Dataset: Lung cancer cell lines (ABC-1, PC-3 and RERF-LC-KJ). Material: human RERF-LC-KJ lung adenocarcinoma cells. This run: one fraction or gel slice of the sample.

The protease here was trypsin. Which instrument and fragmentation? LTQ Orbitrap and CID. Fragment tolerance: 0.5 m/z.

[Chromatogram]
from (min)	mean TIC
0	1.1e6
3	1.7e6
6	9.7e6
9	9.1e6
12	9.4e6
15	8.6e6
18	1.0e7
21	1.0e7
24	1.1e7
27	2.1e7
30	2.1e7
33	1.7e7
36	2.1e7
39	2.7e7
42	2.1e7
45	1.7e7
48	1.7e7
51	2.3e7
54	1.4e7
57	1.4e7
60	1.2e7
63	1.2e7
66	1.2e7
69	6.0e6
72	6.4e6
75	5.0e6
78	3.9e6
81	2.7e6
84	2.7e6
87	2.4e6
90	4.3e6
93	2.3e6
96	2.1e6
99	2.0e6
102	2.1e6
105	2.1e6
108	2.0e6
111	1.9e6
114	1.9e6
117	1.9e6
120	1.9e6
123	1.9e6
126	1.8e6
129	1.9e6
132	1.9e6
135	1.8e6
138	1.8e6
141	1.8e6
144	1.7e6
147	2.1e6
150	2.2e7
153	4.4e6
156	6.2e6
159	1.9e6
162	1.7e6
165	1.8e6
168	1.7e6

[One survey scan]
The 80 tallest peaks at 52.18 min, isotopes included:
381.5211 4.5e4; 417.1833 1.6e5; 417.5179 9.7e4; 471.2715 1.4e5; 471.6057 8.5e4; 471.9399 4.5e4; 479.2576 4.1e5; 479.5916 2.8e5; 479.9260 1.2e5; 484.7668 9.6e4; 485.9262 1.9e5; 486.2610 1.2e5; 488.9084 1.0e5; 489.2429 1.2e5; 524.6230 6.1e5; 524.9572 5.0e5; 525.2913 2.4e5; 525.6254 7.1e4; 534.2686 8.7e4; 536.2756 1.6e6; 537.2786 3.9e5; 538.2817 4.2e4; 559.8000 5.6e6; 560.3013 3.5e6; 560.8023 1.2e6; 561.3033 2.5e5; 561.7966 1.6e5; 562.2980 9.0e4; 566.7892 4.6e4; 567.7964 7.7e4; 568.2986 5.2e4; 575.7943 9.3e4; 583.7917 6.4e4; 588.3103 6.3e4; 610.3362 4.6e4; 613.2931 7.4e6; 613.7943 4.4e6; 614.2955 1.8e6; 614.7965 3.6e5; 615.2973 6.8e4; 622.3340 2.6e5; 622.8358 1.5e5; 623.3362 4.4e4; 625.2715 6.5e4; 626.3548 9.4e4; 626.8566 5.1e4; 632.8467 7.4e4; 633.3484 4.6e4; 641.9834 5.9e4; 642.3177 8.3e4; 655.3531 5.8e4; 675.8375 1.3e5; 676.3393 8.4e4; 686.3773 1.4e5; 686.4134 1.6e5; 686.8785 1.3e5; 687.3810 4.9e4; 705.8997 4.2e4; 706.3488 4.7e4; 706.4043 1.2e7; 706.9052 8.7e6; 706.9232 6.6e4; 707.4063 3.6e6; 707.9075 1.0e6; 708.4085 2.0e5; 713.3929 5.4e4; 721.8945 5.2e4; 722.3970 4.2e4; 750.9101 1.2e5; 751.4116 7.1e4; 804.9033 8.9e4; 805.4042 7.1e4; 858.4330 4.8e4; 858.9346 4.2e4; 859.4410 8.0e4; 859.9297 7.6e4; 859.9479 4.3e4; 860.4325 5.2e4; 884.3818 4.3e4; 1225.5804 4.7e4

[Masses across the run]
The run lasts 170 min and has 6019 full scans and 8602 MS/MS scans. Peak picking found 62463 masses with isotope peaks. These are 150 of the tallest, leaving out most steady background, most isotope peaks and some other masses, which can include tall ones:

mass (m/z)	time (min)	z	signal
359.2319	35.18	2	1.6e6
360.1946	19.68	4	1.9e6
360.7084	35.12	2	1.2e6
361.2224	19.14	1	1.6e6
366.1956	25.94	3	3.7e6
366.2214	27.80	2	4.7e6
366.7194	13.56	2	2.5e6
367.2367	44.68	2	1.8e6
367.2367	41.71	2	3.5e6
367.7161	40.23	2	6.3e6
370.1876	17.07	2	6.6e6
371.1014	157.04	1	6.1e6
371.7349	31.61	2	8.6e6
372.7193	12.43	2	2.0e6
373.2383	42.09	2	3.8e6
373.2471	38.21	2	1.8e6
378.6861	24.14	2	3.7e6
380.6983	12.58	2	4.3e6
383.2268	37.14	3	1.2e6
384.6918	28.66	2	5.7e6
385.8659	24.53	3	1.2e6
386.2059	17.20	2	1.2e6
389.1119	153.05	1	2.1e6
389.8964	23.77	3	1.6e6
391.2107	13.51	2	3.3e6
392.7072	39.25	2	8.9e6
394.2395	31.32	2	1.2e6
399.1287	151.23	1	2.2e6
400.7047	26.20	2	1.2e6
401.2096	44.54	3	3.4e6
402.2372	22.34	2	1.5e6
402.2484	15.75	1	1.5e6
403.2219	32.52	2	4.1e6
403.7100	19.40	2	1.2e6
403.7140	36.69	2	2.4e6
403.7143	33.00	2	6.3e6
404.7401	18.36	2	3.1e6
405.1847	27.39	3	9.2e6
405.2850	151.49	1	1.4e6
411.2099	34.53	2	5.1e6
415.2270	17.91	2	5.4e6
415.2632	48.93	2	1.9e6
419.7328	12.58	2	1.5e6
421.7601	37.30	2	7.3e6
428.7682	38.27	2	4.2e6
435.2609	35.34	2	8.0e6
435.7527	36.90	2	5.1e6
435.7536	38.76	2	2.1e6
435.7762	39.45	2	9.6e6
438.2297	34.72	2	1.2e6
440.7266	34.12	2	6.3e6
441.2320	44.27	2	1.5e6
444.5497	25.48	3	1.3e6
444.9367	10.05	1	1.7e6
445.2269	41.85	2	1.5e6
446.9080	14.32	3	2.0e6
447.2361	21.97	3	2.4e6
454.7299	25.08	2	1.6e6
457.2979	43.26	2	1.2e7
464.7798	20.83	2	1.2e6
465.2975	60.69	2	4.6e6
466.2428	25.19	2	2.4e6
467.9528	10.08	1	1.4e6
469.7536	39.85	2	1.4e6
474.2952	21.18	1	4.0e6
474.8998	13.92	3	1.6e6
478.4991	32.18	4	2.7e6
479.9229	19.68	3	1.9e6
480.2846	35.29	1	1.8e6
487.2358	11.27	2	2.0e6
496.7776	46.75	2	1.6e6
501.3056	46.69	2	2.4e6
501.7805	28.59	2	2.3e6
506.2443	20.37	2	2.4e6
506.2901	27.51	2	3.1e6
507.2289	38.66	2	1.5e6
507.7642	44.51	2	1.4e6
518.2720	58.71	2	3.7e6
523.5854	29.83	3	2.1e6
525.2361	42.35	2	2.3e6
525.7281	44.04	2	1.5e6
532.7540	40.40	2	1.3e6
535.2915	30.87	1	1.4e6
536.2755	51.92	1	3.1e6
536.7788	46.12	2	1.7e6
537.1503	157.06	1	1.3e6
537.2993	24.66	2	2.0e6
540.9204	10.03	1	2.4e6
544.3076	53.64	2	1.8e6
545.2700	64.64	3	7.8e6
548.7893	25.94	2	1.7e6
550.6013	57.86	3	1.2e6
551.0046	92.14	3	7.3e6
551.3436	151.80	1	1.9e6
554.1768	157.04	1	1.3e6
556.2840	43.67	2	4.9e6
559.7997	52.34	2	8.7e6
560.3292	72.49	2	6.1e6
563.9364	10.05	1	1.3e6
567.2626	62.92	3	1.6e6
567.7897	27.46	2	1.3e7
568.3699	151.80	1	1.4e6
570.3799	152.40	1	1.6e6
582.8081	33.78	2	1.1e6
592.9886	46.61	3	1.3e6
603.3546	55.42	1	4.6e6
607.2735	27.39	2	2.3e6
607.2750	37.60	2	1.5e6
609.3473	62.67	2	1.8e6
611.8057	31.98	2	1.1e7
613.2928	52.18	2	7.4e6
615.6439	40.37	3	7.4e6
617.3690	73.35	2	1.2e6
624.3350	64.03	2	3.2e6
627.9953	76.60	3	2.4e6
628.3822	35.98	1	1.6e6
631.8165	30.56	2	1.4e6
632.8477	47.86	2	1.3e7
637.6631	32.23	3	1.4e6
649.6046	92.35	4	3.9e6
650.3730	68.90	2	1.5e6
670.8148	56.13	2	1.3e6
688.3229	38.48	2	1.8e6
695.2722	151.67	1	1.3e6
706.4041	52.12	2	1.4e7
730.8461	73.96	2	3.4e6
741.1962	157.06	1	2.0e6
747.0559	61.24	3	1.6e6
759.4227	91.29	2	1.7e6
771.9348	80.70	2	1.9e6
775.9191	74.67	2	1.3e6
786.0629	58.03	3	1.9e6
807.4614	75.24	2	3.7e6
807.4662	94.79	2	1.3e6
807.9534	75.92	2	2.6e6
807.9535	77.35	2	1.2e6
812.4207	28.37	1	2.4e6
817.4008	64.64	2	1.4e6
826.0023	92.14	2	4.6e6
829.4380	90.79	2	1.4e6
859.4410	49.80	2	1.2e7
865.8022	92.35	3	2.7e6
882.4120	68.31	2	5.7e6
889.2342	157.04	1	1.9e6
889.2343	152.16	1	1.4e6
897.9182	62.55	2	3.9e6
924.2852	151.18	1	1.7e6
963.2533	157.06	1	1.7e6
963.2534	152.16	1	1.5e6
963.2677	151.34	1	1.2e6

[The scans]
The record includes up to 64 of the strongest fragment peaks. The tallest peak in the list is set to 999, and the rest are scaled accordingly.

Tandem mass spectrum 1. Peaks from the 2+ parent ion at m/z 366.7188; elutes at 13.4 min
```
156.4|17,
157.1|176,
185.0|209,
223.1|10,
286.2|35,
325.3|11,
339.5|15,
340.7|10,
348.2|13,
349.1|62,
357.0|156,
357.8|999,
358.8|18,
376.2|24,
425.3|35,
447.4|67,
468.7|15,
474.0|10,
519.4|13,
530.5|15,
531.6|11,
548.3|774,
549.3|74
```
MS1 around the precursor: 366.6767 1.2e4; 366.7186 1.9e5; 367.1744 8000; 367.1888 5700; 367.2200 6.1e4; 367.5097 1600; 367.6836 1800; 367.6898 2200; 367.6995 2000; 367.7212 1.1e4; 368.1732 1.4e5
Interpreted peaks:
376.2,y4
447.4,y5
548.3,y6
185.0,b2
286.2,b3
357.0,b4
157.1,a2
357.8,p-H2O^2+
549.3,y6 isotope
Call: LATATGAK
Conf.: probable
Source protein: WD repeat-containing protein 11 (WDR11, Q9BZH6)

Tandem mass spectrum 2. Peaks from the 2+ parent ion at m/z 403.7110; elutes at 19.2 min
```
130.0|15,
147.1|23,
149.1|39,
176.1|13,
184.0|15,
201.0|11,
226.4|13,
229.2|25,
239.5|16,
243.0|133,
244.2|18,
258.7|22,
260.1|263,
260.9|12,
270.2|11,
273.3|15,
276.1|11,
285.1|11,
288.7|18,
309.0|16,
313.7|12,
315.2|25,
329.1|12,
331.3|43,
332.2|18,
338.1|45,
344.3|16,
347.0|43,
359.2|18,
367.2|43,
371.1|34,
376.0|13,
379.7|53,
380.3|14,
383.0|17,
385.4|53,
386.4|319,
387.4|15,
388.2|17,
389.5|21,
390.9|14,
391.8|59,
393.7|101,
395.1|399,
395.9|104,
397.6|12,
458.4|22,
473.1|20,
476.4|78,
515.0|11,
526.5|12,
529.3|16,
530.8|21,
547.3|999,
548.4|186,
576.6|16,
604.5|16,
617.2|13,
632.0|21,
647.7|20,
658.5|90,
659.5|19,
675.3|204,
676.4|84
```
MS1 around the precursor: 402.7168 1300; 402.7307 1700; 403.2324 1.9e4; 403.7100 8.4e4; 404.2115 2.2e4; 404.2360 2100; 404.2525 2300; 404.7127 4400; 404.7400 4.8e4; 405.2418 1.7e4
Interpreted peaks:
147.1,y1
547.3,y5
675.3,y6
338.1,y6^2+
260.1,b2
371.1,y3-H2O
458.4,y4-H2O
243.0,b2-NH3
395.1,p-H2O^2+
548.4,y5 isotope
676.4,y6 isotope
Call: MQASIEK
Conf.: confident
Source protein: Nucleophosmin (NPM1, P06748)

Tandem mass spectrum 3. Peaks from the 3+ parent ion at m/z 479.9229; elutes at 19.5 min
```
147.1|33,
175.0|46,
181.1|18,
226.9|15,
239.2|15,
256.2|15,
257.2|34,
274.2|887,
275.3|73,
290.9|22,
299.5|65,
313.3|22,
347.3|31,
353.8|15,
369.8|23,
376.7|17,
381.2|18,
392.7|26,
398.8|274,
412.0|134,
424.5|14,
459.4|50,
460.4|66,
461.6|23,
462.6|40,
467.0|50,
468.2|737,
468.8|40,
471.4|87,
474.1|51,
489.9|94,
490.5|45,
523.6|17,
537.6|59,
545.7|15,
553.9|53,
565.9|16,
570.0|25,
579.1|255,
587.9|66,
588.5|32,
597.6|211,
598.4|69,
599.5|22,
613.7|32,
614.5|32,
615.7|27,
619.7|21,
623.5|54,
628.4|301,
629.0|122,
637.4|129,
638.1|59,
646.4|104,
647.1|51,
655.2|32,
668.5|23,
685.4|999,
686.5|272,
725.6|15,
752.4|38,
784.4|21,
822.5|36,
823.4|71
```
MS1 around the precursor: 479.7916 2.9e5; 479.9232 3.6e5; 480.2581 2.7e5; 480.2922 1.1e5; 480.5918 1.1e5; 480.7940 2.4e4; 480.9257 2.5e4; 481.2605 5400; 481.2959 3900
Interpreted peaks:
347.3,y3
668.5,y6
725.6,y7
412.0,y8^2+
655.2,y12^2+
637.4,b12-H2O^2+
489.9,b9^2+ or y9^2+
597.6,y5 or y11^2+
Call: EDSQRPGAHLTVK
Conf.: confident
Source protein: Heterogeneous nuclear ribonucleoprotein A1 (HNRNPA1, P09651) (or a close relative)

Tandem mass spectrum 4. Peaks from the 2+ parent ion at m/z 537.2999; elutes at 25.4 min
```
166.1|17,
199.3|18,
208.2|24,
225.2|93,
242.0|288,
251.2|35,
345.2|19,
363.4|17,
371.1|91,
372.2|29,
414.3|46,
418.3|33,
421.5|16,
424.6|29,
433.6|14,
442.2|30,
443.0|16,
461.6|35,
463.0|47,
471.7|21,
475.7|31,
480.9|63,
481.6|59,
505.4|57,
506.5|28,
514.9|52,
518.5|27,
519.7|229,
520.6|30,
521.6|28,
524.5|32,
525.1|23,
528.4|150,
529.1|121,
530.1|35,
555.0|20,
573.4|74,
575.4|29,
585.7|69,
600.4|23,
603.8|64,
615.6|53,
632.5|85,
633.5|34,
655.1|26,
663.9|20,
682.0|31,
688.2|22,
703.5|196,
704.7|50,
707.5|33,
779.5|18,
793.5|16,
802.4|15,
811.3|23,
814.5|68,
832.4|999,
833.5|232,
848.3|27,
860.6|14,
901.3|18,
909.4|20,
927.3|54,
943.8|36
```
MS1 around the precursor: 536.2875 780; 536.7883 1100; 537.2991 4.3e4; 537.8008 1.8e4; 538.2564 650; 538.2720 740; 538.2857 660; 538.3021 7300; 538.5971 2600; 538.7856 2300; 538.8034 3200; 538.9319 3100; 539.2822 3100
Interpreted peaks:
345.2,y3
575.4,y5
632.5,y6
703.5,y7
832.4,y8
242.0,b2
371.1,b3
442.2,b4
600.4,b6
927.3,b9
814.5,y8-H2O
225.2,b2-NH3
811.3,b8-NH3
414.3,a4
528.4,p-H2O^2+
529.1,p-NH3^2+
372.2,b3 isotope
633.5,y6 isotope
704.7,y7 isotope
833.5,y8 isotope
Call: IQEAGTEVVK
Conf.: confident
Source protein: Malate dehydrogenase, mitochondrial (MDH2, P40926)

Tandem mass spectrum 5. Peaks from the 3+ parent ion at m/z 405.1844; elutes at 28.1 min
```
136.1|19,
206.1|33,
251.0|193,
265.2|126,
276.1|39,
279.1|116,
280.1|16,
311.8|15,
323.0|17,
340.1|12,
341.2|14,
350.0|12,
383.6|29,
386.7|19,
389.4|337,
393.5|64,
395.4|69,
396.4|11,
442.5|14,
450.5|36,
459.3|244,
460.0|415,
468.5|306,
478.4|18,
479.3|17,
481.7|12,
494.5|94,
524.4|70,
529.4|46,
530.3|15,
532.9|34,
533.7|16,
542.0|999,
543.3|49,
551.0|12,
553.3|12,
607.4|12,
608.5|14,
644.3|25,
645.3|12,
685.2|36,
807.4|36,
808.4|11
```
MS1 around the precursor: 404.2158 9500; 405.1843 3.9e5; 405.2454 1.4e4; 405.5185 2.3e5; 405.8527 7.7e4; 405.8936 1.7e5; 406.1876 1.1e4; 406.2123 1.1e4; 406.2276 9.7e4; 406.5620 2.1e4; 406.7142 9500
Interpreted peaks:
529.4,y5
265.2,y5^2+
644.3,y6
807.4,y7
468.5,y8^2+
542.0,y9^2+
279.1,b2
685.2,b5
395.4,y7-H2O^2+
459.3,y8-H2O^2+
532.9,y9-H2O^2+
251.0,a2
530.3,y5 isotope
645.3,y6 isotope
808.4,y7 isotope
Call: MFQYDSTHGK
Conf.: confident
Source protein: Glyceraldehyde-3-phosphate dehydrogenase (GAPDH, P04406)

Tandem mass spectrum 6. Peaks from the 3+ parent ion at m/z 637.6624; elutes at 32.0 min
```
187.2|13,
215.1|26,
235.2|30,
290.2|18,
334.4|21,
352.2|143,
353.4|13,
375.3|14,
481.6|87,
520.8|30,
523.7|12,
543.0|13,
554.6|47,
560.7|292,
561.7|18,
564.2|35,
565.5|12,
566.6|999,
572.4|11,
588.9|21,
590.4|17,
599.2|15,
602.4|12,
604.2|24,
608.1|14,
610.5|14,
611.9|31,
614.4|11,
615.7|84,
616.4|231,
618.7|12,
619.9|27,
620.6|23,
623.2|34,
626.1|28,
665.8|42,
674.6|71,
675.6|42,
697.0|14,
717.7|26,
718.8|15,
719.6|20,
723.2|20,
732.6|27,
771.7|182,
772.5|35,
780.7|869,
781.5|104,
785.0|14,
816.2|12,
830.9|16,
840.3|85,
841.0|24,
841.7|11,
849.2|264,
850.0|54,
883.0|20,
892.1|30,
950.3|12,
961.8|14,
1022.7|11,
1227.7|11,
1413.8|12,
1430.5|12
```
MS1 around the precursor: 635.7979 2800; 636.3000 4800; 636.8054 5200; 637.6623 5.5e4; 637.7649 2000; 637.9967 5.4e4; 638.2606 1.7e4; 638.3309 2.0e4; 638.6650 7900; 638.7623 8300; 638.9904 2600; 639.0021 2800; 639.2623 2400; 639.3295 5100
Interpreted peaks:
481.6,y7^2+
674.6,y11^2+
780.7,y13^2+
520.8,y13^3+
849.2,y14^2+
566.6,y14^3+
604.2,y15^3+
215.1,b2
352.2,b3
564.2,b5
883.0,b15^2+
771.7,y13-H2O^2+
560.7,y14-NH3^3+ or y14-H2O^3+
840.3,y14-H2O^2+ or y14-NH3^2+
353.4,b3 isotope
Call: TLHPDLGTDKDKEQWK
Conf.: confident
Source protein: L-lactate dehydrogenase A chain (LDHA, P00338)

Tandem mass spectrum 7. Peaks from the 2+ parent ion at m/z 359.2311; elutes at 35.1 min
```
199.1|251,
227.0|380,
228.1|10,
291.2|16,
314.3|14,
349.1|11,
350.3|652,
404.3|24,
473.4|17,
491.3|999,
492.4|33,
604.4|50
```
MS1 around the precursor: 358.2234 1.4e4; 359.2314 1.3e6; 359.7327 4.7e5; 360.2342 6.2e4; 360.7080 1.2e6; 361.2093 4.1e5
Interpreted peaks:
291.2,y3
404.3,y4
491.3,y5
604.4,y6
227.0,b2
314.3,b3
199.1,a2
350.3,p-H2O^2+
492.4,y5 isotope
Call: LLSLSGK
Conf.: possible
Lower-ranked matches: LLSISGK, unlikely; ILSLSGK, unlikely
Mass alone cannot separate the I and L versions.
Source protein: Isoleucine--tRNA ligase, cytoplasmic (IARS1, P41252) (or a close relative)

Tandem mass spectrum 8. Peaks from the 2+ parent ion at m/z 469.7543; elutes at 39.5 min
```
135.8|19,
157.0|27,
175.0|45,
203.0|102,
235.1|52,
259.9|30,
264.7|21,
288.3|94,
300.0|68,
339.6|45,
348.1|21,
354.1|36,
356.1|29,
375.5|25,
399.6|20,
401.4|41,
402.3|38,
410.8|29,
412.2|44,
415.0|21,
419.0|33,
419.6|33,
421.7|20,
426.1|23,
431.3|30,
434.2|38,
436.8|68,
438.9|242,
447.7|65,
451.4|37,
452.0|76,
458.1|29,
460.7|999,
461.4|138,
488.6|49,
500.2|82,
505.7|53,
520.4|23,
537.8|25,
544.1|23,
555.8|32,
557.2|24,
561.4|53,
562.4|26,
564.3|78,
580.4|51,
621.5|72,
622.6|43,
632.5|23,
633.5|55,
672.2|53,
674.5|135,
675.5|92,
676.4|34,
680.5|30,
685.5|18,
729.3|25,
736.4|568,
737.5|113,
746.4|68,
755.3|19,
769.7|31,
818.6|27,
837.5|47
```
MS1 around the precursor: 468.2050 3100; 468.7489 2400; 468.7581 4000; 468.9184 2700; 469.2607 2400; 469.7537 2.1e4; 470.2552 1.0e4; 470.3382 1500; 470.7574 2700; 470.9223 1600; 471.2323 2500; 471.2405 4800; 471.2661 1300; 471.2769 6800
Interpreted peaks:
288.3,y2
401.4,y3
621.5,y5
736.4,y6
837.5,y7
203.0,b2
746.4,b7-H2O
460.7,p-H2O^2+
737.5,y6 isotope
Call: TTDGYLLR
Conf.: confident
Source protein: Small ribosomal subunit protein eS1 (RPS3A, P61247)

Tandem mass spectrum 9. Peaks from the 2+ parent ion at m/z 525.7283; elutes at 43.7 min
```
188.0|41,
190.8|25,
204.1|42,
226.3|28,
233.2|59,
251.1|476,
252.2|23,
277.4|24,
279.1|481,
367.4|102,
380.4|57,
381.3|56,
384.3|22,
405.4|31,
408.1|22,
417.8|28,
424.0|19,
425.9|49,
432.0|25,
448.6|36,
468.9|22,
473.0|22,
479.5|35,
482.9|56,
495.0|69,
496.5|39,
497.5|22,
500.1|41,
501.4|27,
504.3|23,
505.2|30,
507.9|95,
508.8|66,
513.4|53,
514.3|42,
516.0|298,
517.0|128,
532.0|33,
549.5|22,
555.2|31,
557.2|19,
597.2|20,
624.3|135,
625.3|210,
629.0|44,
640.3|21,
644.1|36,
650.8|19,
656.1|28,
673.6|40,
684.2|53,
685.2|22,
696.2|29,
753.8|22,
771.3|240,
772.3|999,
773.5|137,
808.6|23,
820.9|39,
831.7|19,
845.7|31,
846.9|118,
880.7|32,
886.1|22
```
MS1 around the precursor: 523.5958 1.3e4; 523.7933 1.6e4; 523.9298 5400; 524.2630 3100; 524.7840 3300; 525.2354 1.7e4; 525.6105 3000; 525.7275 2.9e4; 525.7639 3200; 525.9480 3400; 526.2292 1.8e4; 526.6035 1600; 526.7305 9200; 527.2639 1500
Interpreted peaks:
204.1,y2
367.4,y3
625.3,y5
772.3,y6
279.1,b2
555.2,b4
684.2,b5
408.1,b3-H2O
251.1,a2
685.2,b5 isotope
773.5,y6 isotope
Call: DYFEEYGK
Conf.: confident
Source protein: Heterogeneous nuclear ribonucleoproteins A2/B1 (HNRNPA2B1, P22626)

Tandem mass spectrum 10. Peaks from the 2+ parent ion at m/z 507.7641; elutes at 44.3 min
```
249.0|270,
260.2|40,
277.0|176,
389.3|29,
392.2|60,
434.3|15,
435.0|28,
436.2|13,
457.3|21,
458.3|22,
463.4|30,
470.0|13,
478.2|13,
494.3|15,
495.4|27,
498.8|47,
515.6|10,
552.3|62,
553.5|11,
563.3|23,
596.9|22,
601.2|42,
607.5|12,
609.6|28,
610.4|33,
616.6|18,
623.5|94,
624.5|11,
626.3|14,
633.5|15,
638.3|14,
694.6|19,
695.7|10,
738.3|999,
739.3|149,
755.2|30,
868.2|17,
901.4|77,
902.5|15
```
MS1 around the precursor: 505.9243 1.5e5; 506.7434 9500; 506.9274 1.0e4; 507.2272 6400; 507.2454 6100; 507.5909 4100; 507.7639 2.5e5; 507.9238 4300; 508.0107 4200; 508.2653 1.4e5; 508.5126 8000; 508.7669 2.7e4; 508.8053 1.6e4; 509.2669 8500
Interpreted peaks:
260.2,y2
389.3,y3
552.3,y4
623.5,y5
738.3,y6
901.4,y7
277.0,b2
392.2,b3
463.4,b4
755.2,b6
249.0,a2
498.8,p-H2O^2+
553.5,y4 isotope
624.5,y5 isotope
739.3,y6 isotope
902.5,y7 isotope
Call: LYDAYELK
Conf.: confident
Source protein: Annexin A5 (ANXA5, P08758)

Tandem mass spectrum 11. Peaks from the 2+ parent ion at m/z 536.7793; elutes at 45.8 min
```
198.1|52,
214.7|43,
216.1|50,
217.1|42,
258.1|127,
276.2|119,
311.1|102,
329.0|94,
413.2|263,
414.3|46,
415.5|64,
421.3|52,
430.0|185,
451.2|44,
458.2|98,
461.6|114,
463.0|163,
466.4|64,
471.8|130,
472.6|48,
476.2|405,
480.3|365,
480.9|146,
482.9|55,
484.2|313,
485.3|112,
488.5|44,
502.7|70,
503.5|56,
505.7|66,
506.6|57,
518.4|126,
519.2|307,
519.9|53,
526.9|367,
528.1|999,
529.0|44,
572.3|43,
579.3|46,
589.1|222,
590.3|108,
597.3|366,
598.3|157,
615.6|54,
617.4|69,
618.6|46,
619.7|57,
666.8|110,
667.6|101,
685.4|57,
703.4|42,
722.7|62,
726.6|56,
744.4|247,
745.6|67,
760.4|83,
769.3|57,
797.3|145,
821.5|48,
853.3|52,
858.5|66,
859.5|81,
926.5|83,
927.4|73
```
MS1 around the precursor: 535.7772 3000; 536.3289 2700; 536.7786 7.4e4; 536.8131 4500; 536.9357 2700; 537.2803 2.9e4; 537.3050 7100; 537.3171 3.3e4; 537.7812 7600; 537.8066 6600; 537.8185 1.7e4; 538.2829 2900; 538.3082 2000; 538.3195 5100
Interpreted peaks:
276.2,y2
413.2,y3
484.2,y4
597.3,y5
744.4,y6
858.5,y7
430.0,y7^2+
480.3,y8^2+
329.0,b3
476.2,b4
797.3,b7
926.5,b8
258.1,y2-H2O
579.3,y5-H2O
311.1,b3-H2O
458.2,b4-H2O
572.3,b5-NH3
528.1,p-H2O^2+
414.3,y3 isotope
485.3,y4 isotope
598.3,y5 isotope
745.6,y6 isotope
Call: [Acetyl]-ATNFLAHEK
Conf.: confident
Source protein: Elongation factor 1-delta (EEF1D, P29692)

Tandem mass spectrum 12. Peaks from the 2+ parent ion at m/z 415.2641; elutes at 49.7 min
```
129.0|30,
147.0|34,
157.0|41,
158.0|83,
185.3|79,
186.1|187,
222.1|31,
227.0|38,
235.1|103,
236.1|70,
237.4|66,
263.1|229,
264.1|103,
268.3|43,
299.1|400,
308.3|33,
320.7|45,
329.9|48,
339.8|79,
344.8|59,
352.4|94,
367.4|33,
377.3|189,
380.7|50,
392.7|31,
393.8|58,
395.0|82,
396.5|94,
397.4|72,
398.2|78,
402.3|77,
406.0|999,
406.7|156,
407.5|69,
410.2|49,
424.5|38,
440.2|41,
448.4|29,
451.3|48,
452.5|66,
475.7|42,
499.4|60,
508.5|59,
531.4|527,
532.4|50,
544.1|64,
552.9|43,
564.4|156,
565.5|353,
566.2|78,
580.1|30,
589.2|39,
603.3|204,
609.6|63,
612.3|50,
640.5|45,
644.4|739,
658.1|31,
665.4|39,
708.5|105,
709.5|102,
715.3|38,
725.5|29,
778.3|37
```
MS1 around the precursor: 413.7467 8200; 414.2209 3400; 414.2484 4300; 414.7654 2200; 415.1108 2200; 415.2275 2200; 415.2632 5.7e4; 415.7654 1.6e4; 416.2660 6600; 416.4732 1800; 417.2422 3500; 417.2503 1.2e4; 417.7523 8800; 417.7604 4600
Interpreted peaks:
147.0,y1
531.4,y5
644.4,y6
186.1,b2
299.1,b3
499.4,b5
612.3,b6
665.4,b7-H2O
158.0,a2
406.0,p-H2O^2+
532.4,y5 isotope
Call: NALLSLAK
Conf.: probable
Source protein: Annexin A1 (ANXA1, P04083)

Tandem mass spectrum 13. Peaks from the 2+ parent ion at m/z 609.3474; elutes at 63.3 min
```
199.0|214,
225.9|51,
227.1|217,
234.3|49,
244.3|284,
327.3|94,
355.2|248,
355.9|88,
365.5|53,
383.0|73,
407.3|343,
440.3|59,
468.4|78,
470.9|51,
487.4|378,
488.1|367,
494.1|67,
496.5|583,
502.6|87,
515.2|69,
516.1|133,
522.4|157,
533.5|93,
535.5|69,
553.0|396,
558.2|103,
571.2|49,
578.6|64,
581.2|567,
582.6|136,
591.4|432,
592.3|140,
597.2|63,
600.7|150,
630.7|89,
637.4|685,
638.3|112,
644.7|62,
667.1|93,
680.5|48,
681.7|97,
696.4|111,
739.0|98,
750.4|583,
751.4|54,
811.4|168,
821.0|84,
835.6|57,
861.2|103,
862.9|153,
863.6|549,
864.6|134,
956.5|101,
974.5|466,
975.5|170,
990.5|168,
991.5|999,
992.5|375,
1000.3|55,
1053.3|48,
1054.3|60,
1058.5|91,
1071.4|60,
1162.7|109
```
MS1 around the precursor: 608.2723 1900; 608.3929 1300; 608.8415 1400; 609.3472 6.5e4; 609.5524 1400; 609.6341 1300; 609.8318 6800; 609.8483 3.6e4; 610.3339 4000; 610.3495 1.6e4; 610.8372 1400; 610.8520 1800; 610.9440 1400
Interpreted peaks:
244.3,y2
407.3,y3
522.4,y4
637.4,y5
750.4,y6
863.6,y7
991.5,y8
496.5,y8^2+
553.0,y9^2+
227.1,b2
355.2,b3
468.4,b4
581.2,b5
696.4,b6
811.4,b7
974.5,b8
956.5,b8-H2O
199.0,a2
327.3,a3
440.3,a4
638.3,y5 isotope
751.4,y6 isotope
864.6,y7 isotope
975.5,b8 isotope
992.5,y8 isotope
Call: IIQLLDDYPK
Conf.: confident
Source protein: Large ribosomal subunit protein uL10 (RPLP0, P05388) (or a close relative)

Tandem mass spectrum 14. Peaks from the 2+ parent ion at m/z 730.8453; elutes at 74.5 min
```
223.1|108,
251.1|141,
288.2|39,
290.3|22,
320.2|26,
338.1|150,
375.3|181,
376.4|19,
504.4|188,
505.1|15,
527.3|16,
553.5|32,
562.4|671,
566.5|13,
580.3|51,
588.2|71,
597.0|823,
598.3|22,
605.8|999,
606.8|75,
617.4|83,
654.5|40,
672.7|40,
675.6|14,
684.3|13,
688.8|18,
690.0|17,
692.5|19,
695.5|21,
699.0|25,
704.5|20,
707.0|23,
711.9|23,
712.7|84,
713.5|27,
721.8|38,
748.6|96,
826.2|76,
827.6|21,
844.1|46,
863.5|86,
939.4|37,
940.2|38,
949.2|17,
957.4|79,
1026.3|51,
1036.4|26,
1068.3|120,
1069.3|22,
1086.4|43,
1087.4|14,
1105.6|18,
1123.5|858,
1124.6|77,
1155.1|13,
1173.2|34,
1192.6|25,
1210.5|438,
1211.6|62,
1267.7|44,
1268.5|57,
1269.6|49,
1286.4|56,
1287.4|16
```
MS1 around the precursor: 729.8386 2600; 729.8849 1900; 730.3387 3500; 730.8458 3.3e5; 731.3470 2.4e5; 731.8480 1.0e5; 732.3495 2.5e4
Interpreted peaks:
288.2,y2
375.3,y3
504.4,y4
617.4,y5
748.6,y6
863.5,y7
1123.5,y9
562.4,y9^2+
1210.5,y10
605.8,y10^2+
251.1,b2
338.1,b3
598.3,b5
957.4,b8
1086.4,b9
1192.6,y10-H2O
597.0,y10-H2O^2+
320.2,b3-H2O
580.3,b5-H2O
826.2,b7-H2O
939.4,b8-H2O
1068.3,b9-H2O
1268.5,b11-H2O
223.1,a2
376.4,y3 isotope
1069.3,b9-H2O isotope
1087.4,b9 isotope
1124.6,y9 isotope
1211.6,y10 isotope
1269.6,b11-H2O isotope
Call: SYSPYDMLESIR
Conf.: confident
Source protein: Annexin A2 (ANXA2, P07355) (or a close relative)

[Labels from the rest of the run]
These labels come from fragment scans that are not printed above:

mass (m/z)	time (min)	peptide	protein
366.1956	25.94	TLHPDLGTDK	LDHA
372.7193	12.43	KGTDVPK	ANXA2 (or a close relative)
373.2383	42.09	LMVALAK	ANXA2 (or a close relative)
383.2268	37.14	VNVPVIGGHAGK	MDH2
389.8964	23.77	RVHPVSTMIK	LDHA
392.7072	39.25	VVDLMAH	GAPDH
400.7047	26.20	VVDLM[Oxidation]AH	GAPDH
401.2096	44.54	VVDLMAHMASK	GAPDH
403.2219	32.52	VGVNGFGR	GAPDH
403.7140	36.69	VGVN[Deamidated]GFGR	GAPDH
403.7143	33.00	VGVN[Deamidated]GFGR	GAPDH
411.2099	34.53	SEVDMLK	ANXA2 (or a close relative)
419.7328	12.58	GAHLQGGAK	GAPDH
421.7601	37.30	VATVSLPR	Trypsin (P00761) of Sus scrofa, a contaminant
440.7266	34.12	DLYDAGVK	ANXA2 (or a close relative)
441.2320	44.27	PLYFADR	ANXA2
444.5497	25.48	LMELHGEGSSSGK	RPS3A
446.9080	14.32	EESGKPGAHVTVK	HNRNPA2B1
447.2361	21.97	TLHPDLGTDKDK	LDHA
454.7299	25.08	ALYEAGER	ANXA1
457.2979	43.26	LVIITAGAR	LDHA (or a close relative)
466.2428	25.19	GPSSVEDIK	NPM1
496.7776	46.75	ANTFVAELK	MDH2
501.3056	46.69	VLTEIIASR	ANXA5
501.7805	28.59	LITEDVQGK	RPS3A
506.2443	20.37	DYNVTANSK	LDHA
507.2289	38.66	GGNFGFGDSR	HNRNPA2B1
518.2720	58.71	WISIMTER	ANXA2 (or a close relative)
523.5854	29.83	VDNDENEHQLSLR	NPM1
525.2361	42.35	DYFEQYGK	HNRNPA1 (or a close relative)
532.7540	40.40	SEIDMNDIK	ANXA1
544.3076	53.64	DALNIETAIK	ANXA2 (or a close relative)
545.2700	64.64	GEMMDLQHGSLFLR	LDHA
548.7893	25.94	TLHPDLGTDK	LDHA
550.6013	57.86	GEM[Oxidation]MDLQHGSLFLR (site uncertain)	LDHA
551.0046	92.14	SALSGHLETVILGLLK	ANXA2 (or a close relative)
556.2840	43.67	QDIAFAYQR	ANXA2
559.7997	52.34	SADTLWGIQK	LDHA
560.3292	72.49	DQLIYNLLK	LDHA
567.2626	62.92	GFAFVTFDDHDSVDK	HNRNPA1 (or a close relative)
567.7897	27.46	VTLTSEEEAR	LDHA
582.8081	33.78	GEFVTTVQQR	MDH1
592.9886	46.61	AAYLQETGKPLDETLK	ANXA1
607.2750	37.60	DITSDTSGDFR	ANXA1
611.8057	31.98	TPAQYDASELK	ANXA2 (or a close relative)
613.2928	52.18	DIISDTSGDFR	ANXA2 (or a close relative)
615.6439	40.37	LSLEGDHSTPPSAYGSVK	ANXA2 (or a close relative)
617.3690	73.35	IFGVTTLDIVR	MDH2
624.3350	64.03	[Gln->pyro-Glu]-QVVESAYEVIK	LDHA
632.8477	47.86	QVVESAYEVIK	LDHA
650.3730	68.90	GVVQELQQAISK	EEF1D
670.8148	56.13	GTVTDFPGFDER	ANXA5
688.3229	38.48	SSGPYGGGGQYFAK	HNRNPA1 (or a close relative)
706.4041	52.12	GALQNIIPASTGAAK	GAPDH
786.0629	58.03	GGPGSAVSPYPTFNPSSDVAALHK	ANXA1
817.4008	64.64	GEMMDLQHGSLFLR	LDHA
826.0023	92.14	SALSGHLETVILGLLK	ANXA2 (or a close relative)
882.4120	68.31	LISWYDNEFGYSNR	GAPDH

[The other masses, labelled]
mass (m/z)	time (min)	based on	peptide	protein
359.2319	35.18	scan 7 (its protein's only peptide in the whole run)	LLSLSGK (I or L uncertain)	IARS1 (or a close relative) (rests on one peptide)
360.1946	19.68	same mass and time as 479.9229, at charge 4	EDSQRPGAHLTVK	HNRNPA1 (or a close relative)
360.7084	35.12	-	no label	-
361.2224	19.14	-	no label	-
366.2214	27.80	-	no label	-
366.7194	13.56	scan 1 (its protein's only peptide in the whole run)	LATATGAK	WDR11 (rests on one peptide)
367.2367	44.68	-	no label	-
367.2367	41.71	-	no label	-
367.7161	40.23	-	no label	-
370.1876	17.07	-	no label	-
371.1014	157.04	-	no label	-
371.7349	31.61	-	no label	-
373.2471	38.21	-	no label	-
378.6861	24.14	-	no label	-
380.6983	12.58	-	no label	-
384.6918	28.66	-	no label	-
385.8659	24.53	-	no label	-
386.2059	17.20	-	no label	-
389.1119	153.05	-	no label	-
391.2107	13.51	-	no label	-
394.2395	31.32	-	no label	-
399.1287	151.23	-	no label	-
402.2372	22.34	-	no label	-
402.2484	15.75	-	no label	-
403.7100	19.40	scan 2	MQASIEK	NPM1
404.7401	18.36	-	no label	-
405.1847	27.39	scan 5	MFQYDSTHGK	GAPDH
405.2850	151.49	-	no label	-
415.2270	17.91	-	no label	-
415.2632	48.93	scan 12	NALLSLAK	ANXA1
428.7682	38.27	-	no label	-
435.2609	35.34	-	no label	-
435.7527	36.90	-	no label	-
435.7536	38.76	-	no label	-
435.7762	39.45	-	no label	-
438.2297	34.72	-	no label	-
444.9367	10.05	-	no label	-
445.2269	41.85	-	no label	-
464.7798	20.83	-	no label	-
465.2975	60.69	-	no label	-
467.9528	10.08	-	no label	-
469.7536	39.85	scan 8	TTDGYLLR	RPS3A
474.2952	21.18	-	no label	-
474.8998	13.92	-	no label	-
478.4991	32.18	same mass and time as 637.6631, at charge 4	TLHPDLGTDKDKEQWK	LDHA
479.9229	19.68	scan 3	EDSQRPGAHLTVK	HNRNPA1 (or a close relative)
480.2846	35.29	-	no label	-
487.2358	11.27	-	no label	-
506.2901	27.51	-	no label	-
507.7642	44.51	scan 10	LYDAYELK	ANXA5
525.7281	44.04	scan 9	DYFEEYGK	HNRNPA2B1
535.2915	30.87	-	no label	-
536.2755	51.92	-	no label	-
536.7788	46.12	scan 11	[Acetyl]-ATNFLAHEK	EEF1D
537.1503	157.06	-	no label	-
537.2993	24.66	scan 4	IQEAGTEVVK	MDH2
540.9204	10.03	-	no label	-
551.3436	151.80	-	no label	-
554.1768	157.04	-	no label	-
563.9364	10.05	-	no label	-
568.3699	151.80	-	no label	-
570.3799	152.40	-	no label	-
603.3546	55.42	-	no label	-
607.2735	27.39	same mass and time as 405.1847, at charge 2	MFQYDSTHGK	GAPDH
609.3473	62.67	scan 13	IIQLLDDYPK	RPLP0 (or a close relative)
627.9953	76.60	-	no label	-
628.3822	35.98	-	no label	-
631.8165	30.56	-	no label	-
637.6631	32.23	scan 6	TLHPDLGTDKDKEQWK	LDHA
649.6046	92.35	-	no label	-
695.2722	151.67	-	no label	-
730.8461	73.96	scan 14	SYSPYDMLESIR	ANXA2 (or a close relative)
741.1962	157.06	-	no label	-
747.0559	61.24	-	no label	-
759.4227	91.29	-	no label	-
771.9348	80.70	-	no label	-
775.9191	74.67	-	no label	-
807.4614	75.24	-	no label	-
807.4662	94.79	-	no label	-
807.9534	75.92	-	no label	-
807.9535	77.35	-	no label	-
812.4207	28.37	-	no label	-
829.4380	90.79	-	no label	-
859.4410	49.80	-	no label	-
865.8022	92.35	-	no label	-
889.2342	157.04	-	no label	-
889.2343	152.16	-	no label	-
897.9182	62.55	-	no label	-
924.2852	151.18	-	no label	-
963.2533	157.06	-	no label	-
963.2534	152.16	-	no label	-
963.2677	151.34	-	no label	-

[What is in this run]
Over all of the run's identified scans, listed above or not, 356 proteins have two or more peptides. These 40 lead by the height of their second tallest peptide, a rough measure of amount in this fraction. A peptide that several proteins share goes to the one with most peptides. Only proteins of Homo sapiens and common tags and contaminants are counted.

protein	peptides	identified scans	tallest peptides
L-lactate dehydrogenase A chain (LDHA, P00338)	24	109	1.3e7 1.3e7 1.2e7
Glyceraldehyde-3-phosphate dehydrogenase (GAPDH, P04406)	32	124	1.4e7 9.2e6 8.9e6
Annexin A2 (ANXA2, P07355)	30	131	1.1e7 7.7e6 7.4e6
Heterogeneous nuclear ribonucleoproteins A2/B1 (HNRNPA2B1, P22626)	20	54	4.7e6 2.4e6 2.0e6
Nucleophosmin (NPM1, P06748)	8	22	2.4e6 2.1e6 1.2e6
Annexin A1 (ANXA1, P04083)	18	42	2.3e6 1.9e6 1.9e6
Heterogeneous nuclear ribonucleoprotein A1 (HNRNPA1, P09651) (or a close relative)	20	41	2.3e6 1.9e6 1.8e6
Malate dehydrogenase, mitochondrial (MDH2, P40926)	19	37	2.0e6 1.6e6 1.2e6
Elongation factor 1-delta (EEF1D, P29692)	14	22	1.7e6 1.5e6 1.3e6
Small ribosomal subunit protein eS1 (RPS3A, P61247)	12	28	2.3e6 1.4e6 1.3e6
Annexin A5 (ANXA5, P08758)	13	23	2.4e6 1.4e6 1.3e6
Large ribosomal subunit protein uL10 (RPLP0, P05388)	11	22	1.8e6 1.1e6 1.0e6
Translocon-associated protein subunit alpha (SSR1, P43307)	4	6	1.0e6 9.2e5 1.7e5
Malate dehydrogenase, cytoplasmic (MDH1, P40925)	13	22	1.1e6 9.0e5 8.9e5
Non-selective voltage-gated ion channel VDAC1 (VDAC1, P21796)	11	19	9.4e5 9.0e5 7.8e5
Nascent polypeptide-associated complex subunit alpha (NACA, Q13765)	4	11	1.1e6 8.9e5 3.1e5
Elongation factor 1-alpha 1 (EEF1A1, P68104) (or a close relative)	10	15	1.2e6 8.7e5 6.1e5
Trypsin (P00761, Sus scrofa), a common contaminant	5	15	7.3e6 7.7e5 6.8e5
Proliferating cell nuclear antigen (PCNA, P12004)	11	15	8.3e5 6.8e5 5.9e5
14-3-3 protein epsilon (YWHAE, P62258)	13	20	1.0e6 6.6e5 6.2e5
Small ribosomal subunit protein uS5 (RPS2, P15880)	7	13	7.6e5 6.2e5 4.2e5
Prohibitin-2 (PHB2, Q99623)	15	21	8.0e5 6.0e5 4.8e5
Guanine nucleotide-binding protein G(I)/G(S)/G(T) subunit beta-2 (GNB2, P62879)	7	9	8.0e5 5.6e5 2.8e5
Endoplasmic reticulum-Golgi intermediate compartment protein 1 (ERGIC1, Q969X5)	8	11	6.6e5 5.3e5 3.8e5
Galectin-3 (LGALS3, P17931)	6	10	6.8e5 5.0e5 4.2e5
Serine/arginine-rich splicing factor 7 (SRSF7, Q16629)	6	10	7.0e5 4.9e5 2.9e5
Small ribosomal subunit protein uS3 (RPS3, P23396)	12	17	5.2e5 4.4e5 4.3e5
Non-selective voltage-gated ion channel VDAC2 (VDAC2, P45880)	9	10	5.3e5 4.1e5 2.9e5
Annexin A3 (ANXA3, P12429)	13	15	4.6e5 4.0e5 3.5e5
Leucine-rich repeat-containing protein 59 (LRRC59, Q96AG4)	6	6	5.7e5 3.7e5 3.5e5
L-lactate dehydrogenase B chain (LDHB, P07195)	8	9	5.6e5 3.6e5 3.6e5
Actin, cytoplasmic 1 (ACTB, P60709) (or a close relative)	17	23	6.5e5 3.5e5 3.5e5
Small ribosomal subunit protein RACK1 (RACK1, P63244)	15	17	4.8e5 3.4e5 2.8e5
NAD(P)H dehydrogenase [quinone] 1 (NQO1, P15559)	9	11	3.9e5 3.4e5 3.1e5
rRNA 2'-O-methyltransferase fibrillarin (FBL, P22087)	8	11	3.5e5 3.4e5 2.5e5
F-actin-capping protein subunit alpha-1 (CAPZA1, P52907)	7	8	6.5e5 3.2e5 2.9e5
Heterogeneous nuclear ribonucleoprotein D-like (HNRNPDL, O14979)	4	6	5.4e5 3.2e5 2.4e5
Large ribosomal subunit protein eL8 (RPL7A, P62424)	6	7	3.5e5 3.1e5 2.0e5
Serine/arginine-rich splicing factor 1 (SRSF1, Q07955)	15	22	5.8e5 3.0e5 2.3e5
Heterogeneous nuclear ribonucleoprotein A0 (HNRNPA0, Q13151)	7	10	4.3e5 3.0e5 2.8e5